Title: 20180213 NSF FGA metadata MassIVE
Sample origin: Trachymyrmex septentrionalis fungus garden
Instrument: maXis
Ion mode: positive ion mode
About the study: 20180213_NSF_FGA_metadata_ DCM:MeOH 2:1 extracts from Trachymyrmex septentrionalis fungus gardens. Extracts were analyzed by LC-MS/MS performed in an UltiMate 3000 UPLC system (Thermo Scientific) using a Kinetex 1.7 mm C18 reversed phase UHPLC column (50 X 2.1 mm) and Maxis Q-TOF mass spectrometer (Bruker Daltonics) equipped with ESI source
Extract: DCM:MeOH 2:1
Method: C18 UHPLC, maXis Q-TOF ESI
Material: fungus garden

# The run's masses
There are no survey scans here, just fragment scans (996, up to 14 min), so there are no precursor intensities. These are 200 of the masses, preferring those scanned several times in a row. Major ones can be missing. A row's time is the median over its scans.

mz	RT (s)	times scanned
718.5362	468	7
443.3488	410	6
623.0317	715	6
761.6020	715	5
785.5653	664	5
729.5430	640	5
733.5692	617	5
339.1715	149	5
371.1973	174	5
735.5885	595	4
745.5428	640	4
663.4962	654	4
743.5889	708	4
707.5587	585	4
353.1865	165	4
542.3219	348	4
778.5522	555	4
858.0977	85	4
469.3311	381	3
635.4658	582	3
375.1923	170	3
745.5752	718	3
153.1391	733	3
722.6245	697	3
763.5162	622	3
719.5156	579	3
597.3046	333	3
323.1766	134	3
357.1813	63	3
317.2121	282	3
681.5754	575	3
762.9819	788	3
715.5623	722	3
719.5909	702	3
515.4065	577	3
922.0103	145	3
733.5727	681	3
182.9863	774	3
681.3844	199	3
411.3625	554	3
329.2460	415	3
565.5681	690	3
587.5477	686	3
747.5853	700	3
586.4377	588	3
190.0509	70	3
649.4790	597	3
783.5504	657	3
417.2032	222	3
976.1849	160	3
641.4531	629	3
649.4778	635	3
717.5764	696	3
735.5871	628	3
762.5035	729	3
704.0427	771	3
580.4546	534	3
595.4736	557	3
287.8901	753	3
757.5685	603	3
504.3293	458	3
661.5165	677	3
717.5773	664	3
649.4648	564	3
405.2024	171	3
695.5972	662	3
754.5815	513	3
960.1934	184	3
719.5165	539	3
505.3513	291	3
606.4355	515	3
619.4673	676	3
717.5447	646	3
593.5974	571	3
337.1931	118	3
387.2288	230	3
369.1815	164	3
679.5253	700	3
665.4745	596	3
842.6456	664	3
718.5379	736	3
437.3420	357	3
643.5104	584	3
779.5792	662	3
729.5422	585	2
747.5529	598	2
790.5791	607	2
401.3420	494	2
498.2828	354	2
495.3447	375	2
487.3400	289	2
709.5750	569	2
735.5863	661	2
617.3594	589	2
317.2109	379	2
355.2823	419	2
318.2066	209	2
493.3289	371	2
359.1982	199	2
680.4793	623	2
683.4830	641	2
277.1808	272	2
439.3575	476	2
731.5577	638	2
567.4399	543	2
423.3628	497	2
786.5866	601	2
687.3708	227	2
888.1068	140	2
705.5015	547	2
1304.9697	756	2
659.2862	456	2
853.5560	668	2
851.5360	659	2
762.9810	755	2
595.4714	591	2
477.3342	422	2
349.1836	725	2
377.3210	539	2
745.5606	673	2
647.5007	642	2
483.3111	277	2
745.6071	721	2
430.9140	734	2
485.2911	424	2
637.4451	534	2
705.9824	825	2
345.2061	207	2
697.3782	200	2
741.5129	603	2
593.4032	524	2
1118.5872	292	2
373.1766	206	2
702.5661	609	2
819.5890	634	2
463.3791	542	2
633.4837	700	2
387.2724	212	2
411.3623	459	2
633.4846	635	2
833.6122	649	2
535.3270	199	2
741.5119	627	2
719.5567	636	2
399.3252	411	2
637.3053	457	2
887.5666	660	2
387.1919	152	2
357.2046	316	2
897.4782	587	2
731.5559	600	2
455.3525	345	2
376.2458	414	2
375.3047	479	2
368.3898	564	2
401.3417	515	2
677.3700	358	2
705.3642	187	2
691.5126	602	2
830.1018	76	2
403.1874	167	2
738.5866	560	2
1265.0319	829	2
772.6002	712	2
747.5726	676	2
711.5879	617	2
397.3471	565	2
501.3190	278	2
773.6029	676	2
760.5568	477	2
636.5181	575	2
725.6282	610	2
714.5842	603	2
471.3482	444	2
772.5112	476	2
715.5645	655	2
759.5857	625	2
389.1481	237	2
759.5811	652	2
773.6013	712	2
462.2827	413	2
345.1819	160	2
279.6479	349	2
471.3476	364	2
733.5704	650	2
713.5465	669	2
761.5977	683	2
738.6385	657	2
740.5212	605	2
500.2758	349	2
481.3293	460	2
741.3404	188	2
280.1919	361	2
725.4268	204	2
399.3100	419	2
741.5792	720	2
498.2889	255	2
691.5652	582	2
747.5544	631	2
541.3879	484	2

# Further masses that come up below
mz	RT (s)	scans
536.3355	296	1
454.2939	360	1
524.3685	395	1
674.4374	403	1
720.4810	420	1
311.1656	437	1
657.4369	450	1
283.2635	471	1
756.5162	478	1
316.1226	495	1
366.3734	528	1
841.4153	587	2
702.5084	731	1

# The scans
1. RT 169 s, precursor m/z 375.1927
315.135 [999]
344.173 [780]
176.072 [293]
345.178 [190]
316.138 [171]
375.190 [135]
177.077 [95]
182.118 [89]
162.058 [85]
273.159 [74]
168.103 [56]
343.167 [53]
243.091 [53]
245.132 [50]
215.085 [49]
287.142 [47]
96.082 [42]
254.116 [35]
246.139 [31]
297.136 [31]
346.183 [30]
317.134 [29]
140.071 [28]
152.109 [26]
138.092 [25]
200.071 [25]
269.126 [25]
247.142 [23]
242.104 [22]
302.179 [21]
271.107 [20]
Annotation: C20H26N2O5, [M+H]+: CCC1NC2CC3(C(=O)N(OC)c4cc(OC)ccc43)C3OCC2C1C3O or an isomer (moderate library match).
Assigned peaks: m/z 138.092 C8H12NO+; m/z 140.071 C7H10NO2+; m/z 168.103 C9H14NO2+; m/z 182.118 C10H16NO2+ (loss of C10H11NO3); m/z 247.142 C14H19N2O2+ (loss of C6H8O3); m/z 273.159 C16H21N2O2+ (loss of C4H6O3); m/z 315.135 C17H19N2O4+ (loss of C3H8O); m/z 343.167 C19H23N2O4+ (loss of CH4O); m/z 375.190 C20H27N2O5+ (precursor)

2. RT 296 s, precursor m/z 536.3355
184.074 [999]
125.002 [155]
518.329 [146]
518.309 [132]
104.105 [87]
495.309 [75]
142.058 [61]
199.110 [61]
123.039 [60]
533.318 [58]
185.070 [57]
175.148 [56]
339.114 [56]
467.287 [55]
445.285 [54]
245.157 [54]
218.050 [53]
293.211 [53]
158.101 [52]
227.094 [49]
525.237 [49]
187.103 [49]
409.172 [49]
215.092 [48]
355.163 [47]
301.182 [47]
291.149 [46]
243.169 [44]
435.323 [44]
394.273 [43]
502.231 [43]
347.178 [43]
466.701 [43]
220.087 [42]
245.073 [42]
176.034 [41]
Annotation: A weak lead: PC 18:1, C26H50NO8P, [M+H]+.
Assigned peaks: m/z 175.148 C13H19+; m/z 176.034 C9H6NO3+; m/z 215.092 C10H15O5+; m/z 293.211 C18H29O3+; m/z 394.273 C19H41NO5P+ (loss of C7H10O3); m/z 435.323 C23H48O5P+ (loss of C3H3NO3); m/z 495.309 C24H48O8P+ (loss of C2H3N)

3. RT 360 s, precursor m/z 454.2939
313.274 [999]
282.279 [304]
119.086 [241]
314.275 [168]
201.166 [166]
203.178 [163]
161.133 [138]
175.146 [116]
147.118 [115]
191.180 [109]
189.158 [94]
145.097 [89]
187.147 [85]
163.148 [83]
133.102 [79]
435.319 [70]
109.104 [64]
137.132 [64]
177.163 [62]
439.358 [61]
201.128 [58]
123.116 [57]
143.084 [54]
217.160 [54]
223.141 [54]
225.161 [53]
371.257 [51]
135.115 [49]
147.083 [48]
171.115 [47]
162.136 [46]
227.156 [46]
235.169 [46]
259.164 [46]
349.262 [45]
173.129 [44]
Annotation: Lipid: LPE 16:0 (C21H44NO7P, [M+H]+). Branching and the place of the chain on the backbone are not determined.
Assigned peaks: m/z 119.086 C9H11+; m/z 123.116 C9H15+; m/z 133.102 C10H13+; m/z 135.115 C10H15+; m/z 137.132 C10H17+; m/z 143.084 C11H11+; m/z 147.118 C11H15+; m/z 161.133 C12H17+; m/z 163.148 C12H19+; m/z 177.163 C13H21+; m/z 187.147 C14H19+; m/z 191.180 C14H23+; m/z 201.128 C14H17O+; m/z 203.178 C15H23+; m/z 217.160 C15H21O+; m/z 225.161 C10H26O3P+; m/z 235.169 C15H23O2+; m/z 282.279 C18H36NO+ (loss of C3H9O6P); m/z 313.274 C19H37O3+ (loss of C2H8NO4P)

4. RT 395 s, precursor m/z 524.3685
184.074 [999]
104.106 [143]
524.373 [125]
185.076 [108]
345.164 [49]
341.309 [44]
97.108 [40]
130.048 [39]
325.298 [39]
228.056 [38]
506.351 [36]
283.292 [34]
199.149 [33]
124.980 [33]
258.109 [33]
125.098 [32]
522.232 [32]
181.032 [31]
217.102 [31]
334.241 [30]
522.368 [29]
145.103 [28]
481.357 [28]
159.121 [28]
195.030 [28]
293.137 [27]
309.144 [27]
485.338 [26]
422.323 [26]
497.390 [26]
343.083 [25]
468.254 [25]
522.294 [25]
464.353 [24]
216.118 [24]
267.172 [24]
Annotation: lysophosphatidylcholine; LPC 18:0; C26H54NO7P; [M+H]+.
Assigned peaks: m/z 104.106 C5H14NO+

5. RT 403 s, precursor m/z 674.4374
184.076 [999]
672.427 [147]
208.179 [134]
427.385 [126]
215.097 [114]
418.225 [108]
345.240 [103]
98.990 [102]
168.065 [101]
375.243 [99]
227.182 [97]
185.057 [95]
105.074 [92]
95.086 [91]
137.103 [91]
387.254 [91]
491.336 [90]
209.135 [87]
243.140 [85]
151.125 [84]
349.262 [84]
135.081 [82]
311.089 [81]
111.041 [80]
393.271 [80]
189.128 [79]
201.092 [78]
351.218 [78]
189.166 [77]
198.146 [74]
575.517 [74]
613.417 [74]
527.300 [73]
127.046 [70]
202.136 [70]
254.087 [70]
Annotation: Likely the lipid PS 29:1 (C35H66NO10P, [M+H-H2O]+).
Assigned peaks: m/z 95.086 C7H11+; m/z 135.081 C9H11O+; m/z 168.065 C8H10NO3+; m/z 184.076 C12H10NO+; m/z 185.057 C5H14O5P+; m/z 189.128 C13H17O+; m/z 201.092 C13H13O2+; m/z 345.240 C22H33O3+; m/z 491.336 C29H47O6+

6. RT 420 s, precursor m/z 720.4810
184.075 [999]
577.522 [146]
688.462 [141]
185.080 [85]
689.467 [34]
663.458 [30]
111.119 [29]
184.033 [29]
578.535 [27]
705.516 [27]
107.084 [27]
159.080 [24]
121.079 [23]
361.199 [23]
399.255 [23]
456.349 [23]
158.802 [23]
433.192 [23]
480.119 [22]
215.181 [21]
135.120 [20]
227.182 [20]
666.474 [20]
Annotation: A weak lead: PS 31:1, C37H70NO10P, [M+H]+.
Assigned peaks: m/z 184.075 C12H10NO+

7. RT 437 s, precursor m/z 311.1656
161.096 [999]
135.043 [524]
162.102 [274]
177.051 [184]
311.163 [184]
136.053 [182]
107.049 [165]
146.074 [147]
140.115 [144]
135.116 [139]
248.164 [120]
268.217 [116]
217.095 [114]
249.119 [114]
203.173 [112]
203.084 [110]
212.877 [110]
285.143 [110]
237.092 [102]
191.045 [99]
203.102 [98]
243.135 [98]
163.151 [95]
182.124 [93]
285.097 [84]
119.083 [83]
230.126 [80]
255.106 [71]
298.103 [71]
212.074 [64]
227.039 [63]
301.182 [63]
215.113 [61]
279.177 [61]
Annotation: [M+H]+ of C20H22O3; probably Avobenzone, COc1ccc(C(=O)CC(=O)c2ccc(C(C)(C)C)cc2)cc1 or a near isomer.
Structure candidates for C20H22O3 [M+H]+, most likely first: Avobenzone, COc1ccc(C(=O)CC(=O)c2ccc(C(C)(C)C)cc2)cc1 (0.32); 1-(4-tert-butylphenyl)-3-(3-methoxyphenyl)propane-1,3-dione, COc1cccc(C(=O)CC(=O)c2ccc(C(C)(C)C)cc2)c1 (0.06); something else (0.62)
Assigned peaks: m/z 107.049 C7H7O+; m/z 135.043 C8H7O2+ (loss of C12H16O); m/z 135.116 C10H15+ (loss of C10H8O3); m/z 161.096 C11H13O+ (loss of C9H10O2); m/z 237.092 C16H13O2+ (loss of C4H10O); m/z 311.163 C20H23O3+ (precursor)

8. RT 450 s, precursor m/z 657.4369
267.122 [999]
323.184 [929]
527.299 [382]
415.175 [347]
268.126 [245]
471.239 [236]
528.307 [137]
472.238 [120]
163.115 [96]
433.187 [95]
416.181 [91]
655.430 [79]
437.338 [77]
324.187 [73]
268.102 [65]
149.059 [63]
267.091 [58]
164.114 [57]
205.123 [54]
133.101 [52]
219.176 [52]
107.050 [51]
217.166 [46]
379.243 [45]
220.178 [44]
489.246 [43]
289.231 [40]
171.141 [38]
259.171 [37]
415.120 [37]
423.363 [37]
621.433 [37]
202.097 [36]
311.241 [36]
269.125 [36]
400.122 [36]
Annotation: Tentatively CC(C)(C)c1cc(CCC(=O)OCC(CO)(CO)COC(=O)CCc2cc(C(C)(C)C)c(O)c(C(C)(C)C)c2)cc(C(C)(C)C)c1O (C39H60O8, [M+H]+). Likely class: Benzene and substituted derivatives.
Structure candidates for C39H60O8 [M+H]+, most likely first: CC(C)(C)c1cc(CCC(=O)OCC(CO)(CO)COC(=O)CCc2cc(C(C)(C)C)c(O)c(C(C)(C)C)c2)cc(C(C)(C)C)c1O (0.63); CC(C)(C)c1cc(CCC(=O)OCC(C)(COC(=O)CCc2cc(C(C)(C)C)c(O)c(C(C)(C)C)c2)C(O)O)cc(C(C)(C)C)c1O (0.07); something else (0.30)
Assigned peaks: m/z 107.050 C7H7O+; m/z 133.101 C10H13+; m/z 149.059 C9H9O2+; m/z 205.123 C13H17O2+; m/z 267.122 C14H19O5+; m/z 323.184 C18H27O5+; m/z 415.175 C23H27O7+; m/z 433.187 C23H29O8+; m/z 437.338 C30H45O2+; m/z 471.239 C27H35O7+ (loss of C12H26O); m/z 489.246 C27H37O8+ (loss of C12H24); m/z 527.299 C31H43O7+ (loss of C8H18O)

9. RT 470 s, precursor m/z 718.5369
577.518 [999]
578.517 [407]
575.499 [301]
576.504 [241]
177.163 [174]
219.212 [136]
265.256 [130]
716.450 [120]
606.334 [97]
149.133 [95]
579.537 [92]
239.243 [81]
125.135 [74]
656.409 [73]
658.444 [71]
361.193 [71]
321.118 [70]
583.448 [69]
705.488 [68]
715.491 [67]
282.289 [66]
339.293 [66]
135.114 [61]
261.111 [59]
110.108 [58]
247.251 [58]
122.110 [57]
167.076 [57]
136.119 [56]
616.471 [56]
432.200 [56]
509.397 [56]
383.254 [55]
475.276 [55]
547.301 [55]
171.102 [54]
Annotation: Level 3: PE 34:1 | C39H76NO8P | [M+H]+. Only the total of carbons and double bonds is known.
Assigned peaks: m/z 149.133 C11H17+; m/z 171.102 C9H15O3+; m/z 177.163 C13H21+; m/z 509.397 C27H58O6P+; m/z 577.518 C37H69O4+ (loss of C2H8NO4P); m/z 579.537 C37H71O4+ (loss of C2H6NO4P); m/z 583.448 C34H64O5P+ (loss of C5H13NO3); m/z 616.471 C34H67NO6P+ (loss of C5H10O2)

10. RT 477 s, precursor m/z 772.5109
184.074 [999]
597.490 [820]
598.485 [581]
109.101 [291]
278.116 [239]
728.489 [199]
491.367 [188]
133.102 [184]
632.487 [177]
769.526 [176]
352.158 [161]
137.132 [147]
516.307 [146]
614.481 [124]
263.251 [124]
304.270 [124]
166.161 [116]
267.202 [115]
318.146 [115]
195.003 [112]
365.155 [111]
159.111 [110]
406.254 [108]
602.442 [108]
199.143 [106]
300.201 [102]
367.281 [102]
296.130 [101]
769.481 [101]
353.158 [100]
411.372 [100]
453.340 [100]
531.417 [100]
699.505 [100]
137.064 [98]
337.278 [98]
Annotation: Likely the lipid PS 35:3 (C41H74NO10P, [M+H]+).
Assigned peaks: m/z 109.101 C8H13+; m/z 133.102 C10H13+; m/z 137.132 C10H17+; m/z 296.130 C18H18NO3+; m/z 353.158 C18H25O7+; m/z 367.281 C22H39O4+; m/z 406.254 C30H32N+; m/z 491.367 C30H52O3P+; m/z 516.307 C26H47NO7P+; m/z 531.417 C30H60O5P+; m/z 597.490 C39H65O4+; m/z 632.487 C38H66NO6+ (loss of C3H9O4P); m/z 728.489 C39H71NO9P+ (loss of C2H4O)

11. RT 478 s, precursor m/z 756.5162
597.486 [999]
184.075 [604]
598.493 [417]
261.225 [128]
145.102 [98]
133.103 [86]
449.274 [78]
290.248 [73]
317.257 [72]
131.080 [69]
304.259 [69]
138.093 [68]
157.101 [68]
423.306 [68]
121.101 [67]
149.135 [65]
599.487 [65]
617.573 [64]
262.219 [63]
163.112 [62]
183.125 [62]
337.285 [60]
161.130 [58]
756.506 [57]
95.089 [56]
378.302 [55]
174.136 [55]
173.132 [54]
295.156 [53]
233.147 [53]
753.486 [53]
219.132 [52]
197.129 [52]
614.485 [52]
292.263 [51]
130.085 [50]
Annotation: A weak lead: PE 36:4;O, C41H74NO9P, [M+H]+.
Assigned peaks: m/z 121.101 C9H13+; m/z 130.085 C6H12NO2+; m/z 145.102 C11H13+; m/z 157.101 C12H13+; m/z 163.112 C11H15O+; m/z 173.132 C13H17+; m/z 184.075 C12H10NO+; m/z 197.129 C8H22O3P+; m/z 290.248 C19H32NO+; m/z 292.263 C19H34NO+; m/z 378.302 C23H40NO3+; m/z 423.306 C25H43O5+; m/z 598.493 C35H69NO4P+ (loss of C6H6O5); m/z 614.485 C35H69NO5P+ (loss of C6H6O4)

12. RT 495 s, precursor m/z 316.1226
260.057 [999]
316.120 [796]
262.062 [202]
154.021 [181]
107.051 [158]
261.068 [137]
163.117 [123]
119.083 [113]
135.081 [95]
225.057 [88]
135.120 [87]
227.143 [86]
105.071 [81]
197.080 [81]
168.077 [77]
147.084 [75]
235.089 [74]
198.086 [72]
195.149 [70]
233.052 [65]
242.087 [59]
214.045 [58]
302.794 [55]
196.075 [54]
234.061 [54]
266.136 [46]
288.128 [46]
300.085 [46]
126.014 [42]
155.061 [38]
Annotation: Tentatively Bumetrizole, Cc1cc(-n2nc3ccc(Cl)cc3n2)c(O)c(C(C)(C)C)c1 (C17H18ClN3O, [M+H]+).
Structure candidates for C17H18ClN3O [M+H]+, most likely first: Bumetrizole, Cc1cc(-n2nc3ccc(Cl)cc3n2)c(O)c(C(C)(C)C)c1 (0.57); something else (0.43)
Assigned peaks: m/z 135.081 C9H11O+ (loss of C8H8ClN3); m/z 196.075 C13H10NO+ (loss of C4H9ClN2); m/z 227.143 C16H19O+ (loss of CClN3); m/z 235.089 C14H16ClO+ (loss of C3H3N3); m/z 260.057 C13H11ClN3O+ (loss of C4H8); m/z 288.128 C16H19ClN3+ (loss of CO); m/z 316.120 C17H19ClN3O+ (precursor)

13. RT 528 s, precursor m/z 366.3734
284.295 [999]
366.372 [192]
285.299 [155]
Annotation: [M+H]+ of C24H47NO; probably N-cyclohexyloctadecanamide, CCCCCCCCCCCCCCCCCC(=O)NC1CCCCC1 or a near isomer.
Assigned peaks: m/z 284.295 C18H38NO+ (loss of C6H10); m/z 366.372 C24H48NO+ (precursor)

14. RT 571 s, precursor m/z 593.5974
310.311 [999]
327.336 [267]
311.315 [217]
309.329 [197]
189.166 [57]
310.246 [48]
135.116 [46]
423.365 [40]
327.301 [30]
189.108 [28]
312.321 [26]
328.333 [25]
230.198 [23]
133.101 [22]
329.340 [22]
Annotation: [M+H]+ of C38H76N2O2; probably CCCCCCCCCCCCCCCCCC(=O)NCCNC(=O)CCCCCCCCCCCCCCCCC or a near isomer.
Assigned peaks: m/z 135.116 C10H15+; m/z 310.311 C20H40NO+; m/z 327.336 C20H43N2O+

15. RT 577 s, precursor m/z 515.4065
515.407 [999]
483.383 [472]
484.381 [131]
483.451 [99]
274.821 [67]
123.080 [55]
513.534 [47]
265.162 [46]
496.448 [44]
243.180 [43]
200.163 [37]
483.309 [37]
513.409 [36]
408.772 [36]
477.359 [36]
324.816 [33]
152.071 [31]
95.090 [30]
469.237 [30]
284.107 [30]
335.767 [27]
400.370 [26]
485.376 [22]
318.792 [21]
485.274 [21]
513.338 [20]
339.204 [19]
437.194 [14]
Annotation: Tentatively COC(C)(C)CCCC(C)(O)C1CCC2(C)C1C(O)CC1C3(C)CCC(O)C(C)(C)C3CCC12C (C31H56O4, [M+Na]+).
Structure candidates for C31H56O4 [M+Na]+, most likely first: COC(C)(C)CCCC(C)(O)C1CCC2(C)C1C(O)CC1C3(C)CCC(O)C(C)(C)C3CCC12C (0.67); something else (0.33)
Assigned peaks: m/z 123.080 C8H11O+; m/z 483.383 C30H52NaO3+ (loss of CH4O); m/z 515.407 C31H56NaO4+ (precursor)

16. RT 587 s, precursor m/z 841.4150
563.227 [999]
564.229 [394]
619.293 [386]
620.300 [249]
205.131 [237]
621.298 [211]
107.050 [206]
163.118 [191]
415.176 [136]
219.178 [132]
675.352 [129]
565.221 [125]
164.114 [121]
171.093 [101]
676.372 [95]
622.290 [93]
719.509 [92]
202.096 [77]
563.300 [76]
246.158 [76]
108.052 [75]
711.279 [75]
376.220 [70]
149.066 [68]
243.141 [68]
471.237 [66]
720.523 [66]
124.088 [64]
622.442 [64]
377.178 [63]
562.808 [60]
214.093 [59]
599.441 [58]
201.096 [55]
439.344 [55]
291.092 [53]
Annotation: Tentatively CC(C)(C)c1cc(CCC(=O)OCC(COC(=O)CCc2ccc(O)cc2)(COC(=O)CCc2ccc(O)cc2)COC(=O)CCc2ccc(O)cc2)cc(C(C)(C)C)c1O (C49H60O12, [M+H]+). A better scan would help confirm this.
Structure candidates for C49H60O12 [M+H]+, most likely first: CC(C)(C)c1cc(CCC(=O)OCC(COC(=O)CCc2ccc(O)cc2)(COC(=O)CCc2ccc(O)cc2)COC(=O)CCc2ccc(O)cc2)cc(C(C)(C)C)c1O (0.59); something else (0.41)
Assigned peaks: m/z 291.092 C8H19O11+; m/z 377.178 C17H29O9+; m/z 415.176 C23H27O7+; m/z 439.344 C26H47O5+; m/z 471.237 C27H35O7+; m/z 563.227 C32H35O9+; m/z 565.221 C35H33O7+; m/z 619.293 C36H43O9+; m/z 675.352 C40H51O9+ (loss of C9H10O3); m/z 711.279 C41H43O11+ (loss of C8H18O)

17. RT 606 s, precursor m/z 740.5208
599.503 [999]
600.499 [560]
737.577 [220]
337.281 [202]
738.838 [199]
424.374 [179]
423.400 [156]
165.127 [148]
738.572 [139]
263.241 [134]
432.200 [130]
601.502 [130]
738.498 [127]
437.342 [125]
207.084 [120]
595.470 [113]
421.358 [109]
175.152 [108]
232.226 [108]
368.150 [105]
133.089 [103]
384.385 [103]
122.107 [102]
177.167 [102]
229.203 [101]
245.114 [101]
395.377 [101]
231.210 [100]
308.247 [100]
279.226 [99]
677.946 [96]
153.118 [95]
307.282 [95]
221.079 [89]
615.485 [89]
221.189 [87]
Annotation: Fragments are those of a phosphatidylethanolamine. Mass fits PE 36:4, C41H74NO8P, as [M+H]+.
Assigned peaks: m/z 165.127 C11H17O+; m/z 221.079 C12H13O4+; m/z 221.189 C15H25O+; m/z 231.210 C17H27+; m/z 232.226 C13H30NO2+; m/z 245.114 C8H22O6P+; m/z 384.385 C24H50NO2+; m/z 423.400 C31H51+; m/z 599.503 C39H67O4+ (loss of C2H8NO4P); m/z 600.499 C38H66NO4+ (loss of C3H9O4P)

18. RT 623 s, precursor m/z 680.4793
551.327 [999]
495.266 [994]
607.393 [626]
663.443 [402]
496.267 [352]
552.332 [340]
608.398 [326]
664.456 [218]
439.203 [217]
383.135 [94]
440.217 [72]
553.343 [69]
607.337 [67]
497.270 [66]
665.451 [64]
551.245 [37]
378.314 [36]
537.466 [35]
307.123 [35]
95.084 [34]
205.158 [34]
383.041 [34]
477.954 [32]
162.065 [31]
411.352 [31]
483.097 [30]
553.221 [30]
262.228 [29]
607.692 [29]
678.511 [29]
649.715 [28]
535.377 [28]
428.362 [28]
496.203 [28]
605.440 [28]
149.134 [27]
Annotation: Likely Tris(2,4-di-tert-butylphenyl)phosphate, CC(C)(C)c1ccc(OP(=O)(Oc2ccc(C(C)(C)C)cc2C(C)(C)C)Oc2ccc(C(C)(C)C)cc2C(C)(C)C)c(C(C)(C)C)c1 (C42H63O4P, [M+NH4]+).
Structure candidates for C42H63O4P [M+NH4]+, most likely first: Tris(2,4-di-tert-butylphenyl)phosphate, CC(C)(C)c1ccc(OP(=O)(Oc2ccc(C(C)(C)C)cc2C(C)(C)C)Oc2ccc(C(C)(C)C)cc2C(C)(C)C)c(C(C)(C)C)c1 (0.79); something else (0.21)
Assigned peaks: m/z 439.203 C26H32O4P+; m/z 495.266 C30H40O4P+ (loss of C12H27N); m/z 551.327 C34H48O4P+ (loss of C8H19N); m/z 553.343 C34H50O4P+ (loss of C8H17N); m/z 607.393 C38H56O4P+ (loss of C4H11N)

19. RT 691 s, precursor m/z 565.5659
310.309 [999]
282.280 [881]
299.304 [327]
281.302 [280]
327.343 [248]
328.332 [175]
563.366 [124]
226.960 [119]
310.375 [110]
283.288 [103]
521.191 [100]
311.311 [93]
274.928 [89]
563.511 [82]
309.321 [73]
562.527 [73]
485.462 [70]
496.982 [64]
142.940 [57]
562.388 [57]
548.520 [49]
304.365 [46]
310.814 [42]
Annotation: [M+H]+ of C36H72N2O2; probably N-[2-(hexadecanoylamino)ethyl]octadecanamide, CCCCCCCCCCCCCCCCCC(=O)NCCNC(=O)CCCCCCCCCCCCCCC or a near isomer. A better scan would help confirm this.
Assigned peaks: m/z 282.280 C18H36NO+; m/z 299.304 C18H39N2O+; m/z 310.309 C20H40NO+

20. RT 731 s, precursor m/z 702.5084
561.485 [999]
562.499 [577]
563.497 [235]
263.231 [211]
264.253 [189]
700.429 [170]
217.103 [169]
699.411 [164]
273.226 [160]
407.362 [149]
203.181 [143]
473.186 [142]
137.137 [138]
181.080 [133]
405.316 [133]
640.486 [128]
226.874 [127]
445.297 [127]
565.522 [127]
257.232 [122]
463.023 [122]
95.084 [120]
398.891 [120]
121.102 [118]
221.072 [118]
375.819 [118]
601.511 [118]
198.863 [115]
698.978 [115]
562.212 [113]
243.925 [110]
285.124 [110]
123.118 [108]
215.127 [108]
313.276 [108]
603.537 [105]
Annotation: [M+H]+ of PE 33:2, C38H72NO8P (rule-based lipid annotation).
Assigned peaks: m/z 95.084 C7H11+; m/z 121.102 C9H13+; m/z 215.127 C11H19O4+; m/z 285.124 C14H22O4P+; m/z 407.362 C23H52O3P+; m/z 561.485 C36H65O4+ (loss of C2H8NO4P); m/z 565.522 C36H69O4+ (loss of C2H4NO4P)

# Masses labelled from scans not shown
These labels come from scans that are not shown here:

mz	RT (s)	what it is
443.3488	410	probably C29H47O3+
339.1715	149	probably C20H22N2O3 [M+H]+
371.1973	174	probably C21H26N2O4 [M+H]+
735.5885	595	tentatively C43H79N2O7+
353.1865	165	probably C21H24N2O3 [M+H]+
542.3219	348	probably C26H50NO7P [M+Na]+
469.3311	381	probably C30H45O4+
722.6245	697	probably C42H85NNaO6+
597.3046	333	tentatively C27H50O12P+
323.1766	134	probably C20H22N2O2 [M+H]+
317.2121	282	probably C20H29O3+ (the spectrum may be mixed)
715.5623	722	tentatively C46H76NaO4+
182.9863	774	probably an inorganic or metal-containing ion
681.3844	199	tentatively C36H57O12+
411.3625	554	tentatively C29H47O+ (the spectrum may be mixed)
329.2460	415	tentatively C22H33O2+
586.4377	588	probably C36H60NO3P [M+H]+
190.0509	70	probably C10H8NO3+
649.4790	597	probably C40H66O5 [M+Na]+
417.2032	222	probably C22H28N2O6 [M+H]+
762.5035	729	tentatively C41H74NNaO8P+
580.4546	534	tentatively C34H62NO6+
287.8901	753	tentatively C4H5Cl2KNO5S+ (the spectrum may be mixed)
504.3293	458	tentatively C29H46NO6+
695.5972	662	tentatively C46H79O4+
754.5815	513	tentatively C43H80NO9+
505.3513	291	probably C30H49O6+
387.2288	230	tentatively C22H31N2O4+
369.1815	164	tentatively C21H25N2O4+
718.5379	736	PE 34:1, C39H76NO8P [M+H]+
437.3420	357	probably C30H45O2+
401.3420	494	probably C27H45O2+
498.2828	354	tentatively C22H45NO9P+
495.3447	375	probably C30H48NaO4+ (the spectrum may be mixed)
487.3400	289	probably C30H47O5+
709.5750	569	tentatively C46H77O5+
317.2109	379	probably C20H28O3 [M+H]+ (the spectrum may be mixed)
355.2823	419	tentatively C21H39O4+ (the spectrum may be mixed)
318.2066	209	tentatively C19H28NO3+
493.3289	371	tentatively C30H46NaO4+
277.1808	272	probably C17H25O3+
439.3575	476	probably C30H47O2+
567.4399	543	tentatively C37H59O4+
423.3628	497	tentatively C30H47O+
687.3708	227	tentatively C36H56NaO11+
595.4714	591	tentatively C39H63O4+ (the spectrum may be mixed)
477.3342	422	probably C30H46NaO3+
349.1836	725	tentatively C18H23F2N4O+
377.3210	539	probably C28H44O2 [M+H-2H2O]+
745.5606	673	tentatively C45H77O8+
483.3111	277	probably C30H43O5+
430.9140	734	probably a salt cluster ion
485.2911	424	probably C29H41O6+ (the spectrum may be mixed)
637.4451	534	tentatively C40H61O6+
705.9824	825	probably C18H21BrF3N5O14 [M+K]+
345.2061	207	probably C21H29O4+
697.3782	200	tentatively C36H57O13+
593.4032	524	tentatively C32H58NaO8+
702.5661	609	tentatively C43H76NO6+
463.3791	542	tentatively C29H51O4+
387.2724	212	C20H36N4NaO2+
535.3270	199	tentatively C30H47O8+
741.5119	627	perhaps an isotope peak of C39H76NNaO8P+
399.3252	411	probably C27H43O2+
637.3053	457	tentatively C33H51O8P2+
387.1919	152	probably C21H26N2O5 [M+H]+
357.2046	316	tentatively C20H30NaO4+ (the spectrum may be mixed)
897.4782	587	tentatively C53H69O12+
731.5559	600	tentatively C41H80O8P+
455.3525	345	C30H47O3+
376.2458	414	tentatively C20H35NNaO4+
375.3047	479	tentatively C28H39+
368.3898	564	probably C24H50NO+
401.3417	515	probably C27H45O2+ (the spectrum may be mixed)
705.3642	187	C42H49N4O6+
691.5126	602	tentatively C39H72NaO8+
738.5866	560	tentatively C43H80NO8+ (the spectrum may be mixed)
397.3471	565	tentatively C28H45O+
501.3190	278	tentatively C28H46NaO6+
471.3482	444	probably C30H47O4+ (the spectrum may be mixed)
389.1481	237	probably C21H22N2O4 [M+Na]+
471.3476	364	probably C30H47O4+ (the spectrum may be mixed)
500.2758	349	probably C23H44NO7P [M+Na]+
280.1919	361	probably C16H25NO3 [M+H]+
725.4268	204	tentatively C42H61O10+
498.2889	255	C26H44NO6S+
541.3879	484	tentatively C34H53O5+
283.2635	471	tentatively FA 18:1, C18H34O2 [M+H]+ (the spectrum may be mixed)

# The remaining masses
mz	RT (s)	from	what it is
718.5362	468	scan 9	PE 34:1, C39H76NO8P [M+H]+
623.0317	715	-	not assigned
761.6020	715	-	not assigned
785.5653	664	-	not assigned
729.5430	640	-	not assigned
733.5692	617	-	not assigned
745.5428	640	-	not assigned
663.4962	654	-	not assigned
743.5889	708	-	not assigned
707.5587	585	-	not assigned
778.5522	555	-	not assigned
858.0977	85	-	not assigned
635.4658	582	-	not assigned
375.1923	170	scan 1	tentatively CCC1NC2CC3(C(=O)N(OC)c4cc(OC)ccc43)C3OCC2C1C3O or an isomer, C20H26N2O5 [M+H]+
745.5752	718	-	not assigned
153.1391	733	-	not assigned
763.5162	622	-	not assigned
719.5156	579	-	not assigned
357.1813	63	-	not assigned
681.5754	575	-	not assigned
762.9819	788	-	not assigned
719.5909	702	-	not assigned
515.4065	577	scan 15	tentatively COC(C)(C)CCCC(C)(O)C1CCC2(C)C1C(O)CC1C3(C)CCC(O)C(C)(C)C3CCC12C, C31H56O4 [M+Na]+
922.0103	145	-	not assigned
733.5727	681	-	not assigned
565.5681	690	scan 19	likely N-[2-(hexadecanoylamino)ethyl]octadecanamide or an isomer, C36H72N2O2 [M+H]+, usually a lab contaminant
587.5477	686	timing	probably [M+Na]+ of the molecule that gives 565.5681 (likely N-[2-(hexadecanoylamino)ethyl]octadecanamide or an isomer), usually a lab contaminant
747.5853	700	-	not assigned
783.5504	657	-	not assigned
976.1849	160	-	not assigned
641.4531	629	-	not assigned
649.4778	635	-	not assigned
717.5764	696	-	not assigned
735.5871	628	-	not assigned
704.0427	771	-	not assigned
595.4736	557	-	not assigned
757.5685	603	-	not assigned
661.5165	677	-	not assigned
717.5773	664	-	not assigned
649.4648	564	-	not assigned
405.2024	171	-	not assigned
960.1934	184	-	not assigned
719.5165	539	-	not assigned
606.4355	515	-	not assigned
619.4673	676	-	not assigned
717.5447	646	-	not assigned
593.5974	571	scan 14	likely CCCCCCCCCCCCCCCCCC(=O)NCCNC(=O)CCCCCCCCCCCCCCCCC or an isomer, C38H76N2O2 [M+H]+, usually a lab contaminant
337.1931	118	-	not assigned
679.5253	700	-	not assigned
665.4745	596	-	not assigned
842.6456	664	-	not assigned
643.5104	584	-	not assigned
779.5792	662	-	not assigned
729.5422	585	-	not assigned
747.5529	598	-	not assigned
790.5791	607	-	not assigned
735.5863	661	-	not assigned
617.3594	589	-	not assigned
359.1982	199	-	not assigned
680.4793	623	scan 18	likely Tris(2,4-di-tert-butylphenyl)phosphate, C42H63O4P [M+NH4]+, usually a lab contaminant
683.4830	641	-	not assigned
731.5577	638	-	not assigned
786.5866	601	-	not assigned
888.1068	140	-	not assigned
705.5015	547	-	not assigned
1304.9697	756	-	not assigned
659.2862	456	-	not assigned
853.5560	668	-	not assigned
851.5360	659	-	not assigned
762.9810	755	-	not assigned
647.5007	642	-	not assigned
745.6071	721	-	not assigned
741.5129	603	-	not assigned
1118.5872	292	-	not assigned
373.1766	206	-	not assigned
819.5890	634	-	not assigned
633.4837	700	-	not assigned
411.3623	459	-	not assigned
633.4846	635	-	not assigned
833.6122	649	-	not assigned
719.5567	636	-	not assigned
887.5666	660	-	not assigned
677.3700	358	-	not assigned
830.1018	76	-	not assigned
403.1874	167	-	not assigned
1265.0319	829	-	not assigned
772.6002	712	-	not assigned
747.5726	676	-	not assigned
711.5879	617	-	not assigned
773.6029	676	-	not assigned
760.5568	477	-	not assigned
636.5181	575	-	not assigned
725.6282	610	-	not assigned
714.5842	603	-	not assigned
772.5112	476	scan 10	likely PS 35:3, C41H74NO10P [M+H]+
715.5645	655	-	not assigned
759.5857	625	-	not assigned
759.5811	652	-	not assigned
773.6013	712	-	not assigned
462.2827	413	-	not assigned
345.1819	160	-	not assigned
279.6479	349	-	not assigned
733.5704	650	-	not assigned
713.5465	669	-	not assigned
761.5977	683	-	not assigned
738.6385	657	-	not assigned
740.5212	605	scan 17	PE 36:4, C41H74NO8P [M+H]+
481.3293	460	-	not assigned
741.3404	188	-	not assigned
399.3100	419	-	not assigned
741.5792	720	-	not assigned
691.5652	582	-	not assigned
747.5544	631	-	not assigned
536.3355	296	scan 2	tentatively PC 18:1, C26H50NO8P [M+H]+
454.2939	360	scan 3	LPE 16:0, C21H44NO7P [M+H]+
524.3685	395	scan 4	LPC 18:0, C26H54NO7P [M+H]+
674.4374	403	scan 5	likely PS 29:1, C35H66NO10P [M+H-H2O]+
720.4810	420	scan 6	tentatively PS 31:1, C37H70NO10P [M+H]+
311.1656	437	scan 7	likely Avobenzone or an isomer, C20H22O3 [M+H]+
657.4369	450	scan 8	tentatively CC(C)(C)c1cc(CCC(=O)OCC(CO)(CO)COC(=O)CCc2cc(C(C)(C)C)c(O)c(C(C)(C)C)c2)cc(C(C)(C)C)c1O, C39H60O8 [M+H]+, usually a lab contaminant
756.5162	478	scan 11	tentatively PE 36:4;O, C41H74NO9P [M+H]+
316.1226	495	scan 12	tentatively Bumetrizole, C17H18ClN3O [M+H]+, usually a lab contaminant
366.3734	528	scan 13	likely N-cyclohexyloctadecanamide or an isomer, C24H47NO [M+H]+, usually a lab contaminant
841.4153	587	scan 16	tentatively CC(C)(C)c1cc(CCC(=O)OCC(COC(=O)CCc2ccc(O)cc2)(COC(=O)CCc2ccc(O)cc2)COC(=O)CCc2ccc(O)cc2)cc(C(C)(C)C)c1O, C49H60O12 [M+H]+, usually a lab contaminant
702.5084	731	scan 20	PE 33:2, C38H72NO8P [M+H]+

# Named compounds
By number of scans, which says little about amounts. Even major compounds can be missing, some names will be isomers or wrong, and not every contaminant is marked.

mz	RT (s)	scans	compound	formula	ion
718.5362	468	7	PE 34:1	C39H76NO8P	[M+H]+
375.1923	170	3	tentatively CCC1NC2CC3(C(=O)N(OC)c4cc(OC)ccc43)C3OCC2C1C3O or an isomer	C20H26N2O5	[M+H]+
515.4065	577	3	tentatively COC(C)(C)CCCC(C)(O)C1CCC2(C)C1C(O)CC1C3(C)CCC(O)C(C)(C)C3CCC12C	C31H56O4	[M+Na]+
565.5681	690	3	likely N-[2-(hexadecanoylamino)ethyl]octadecanamide or an isomer, usually a lab contaminant	C36H72N2O2	[M+H]+
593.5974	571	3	likely CCCCCCCCCCCCCCCCCC(=O)NCCNC(=O)CCCCCCCCCCCCCCCCC or an isomer, usually a lab contaminant	C38H76N2O2	[M+H]+
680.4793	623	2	likely Tris(2,4-di-tert-butylphenyl)phosphate, usually a lab contaminant	C42H63O4P	[M+NH4]+
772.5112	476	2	likely PS 35:3	C41H74NO10P	[M+H]+
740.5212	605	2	PE 36:4	C41H74NO8P	[M+H]+
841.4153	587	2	tentatively CC(C)(C)c1cc(CCC(=O)OCC(COC(=O)CCc2ccc(O)cc2)(COC(=O)CCc2ccc(O)cc2)COC(=O)CCc2ccc(O)cc2)cc(C(C)(C)C)c1O, usually a lab contaminant	C49H60O12	[M+H]+
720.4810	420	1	tentatively PS 31:1	C37H70NO10P	[M+H]+
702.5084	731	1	PE 33:2	C38H72NO8P	[M+H]+
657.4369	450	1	tentatively CC(C)(C)c1cc(CCC(=O)OCC(CO)(CO)COC(=O)CCc2cc(C(C)(C)C)c(O)c(C(C)(C)C)c2)cc(C(C)(C)C)c1O, usually a lab contaminant	C39H60O8	[M+H]+
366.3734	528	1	likely N-cyclohexyloctadecanamide or an isomer, usually a lab contaminant	C24H47NO	[M+H]+
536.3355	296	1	tentatively PC 18:1	C26H50NO8P	[M+H]+
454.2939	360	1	LPE 16:0	C21H44NO7P	[M+H]+
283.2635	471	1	tentatively FA 18:1 (the spectrum may be mixed)	C18H34O2	[M+H]+
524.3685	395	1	LPC 18:0	C26H54NO7P	[M+H]+
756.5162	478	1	tentatively PE 36:4;O	C41H74NO9P	[M+H]+
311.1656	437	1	likely Avobenzone or an isomer	C20H22O3	[M+H]+
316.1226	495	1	tentatively Bumetrizole, usually a lab contaminant	C17H18ClN3O	[M+H]+
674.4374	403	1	likely PS 29:1	C35H66NO10P	[M+H-H2O]+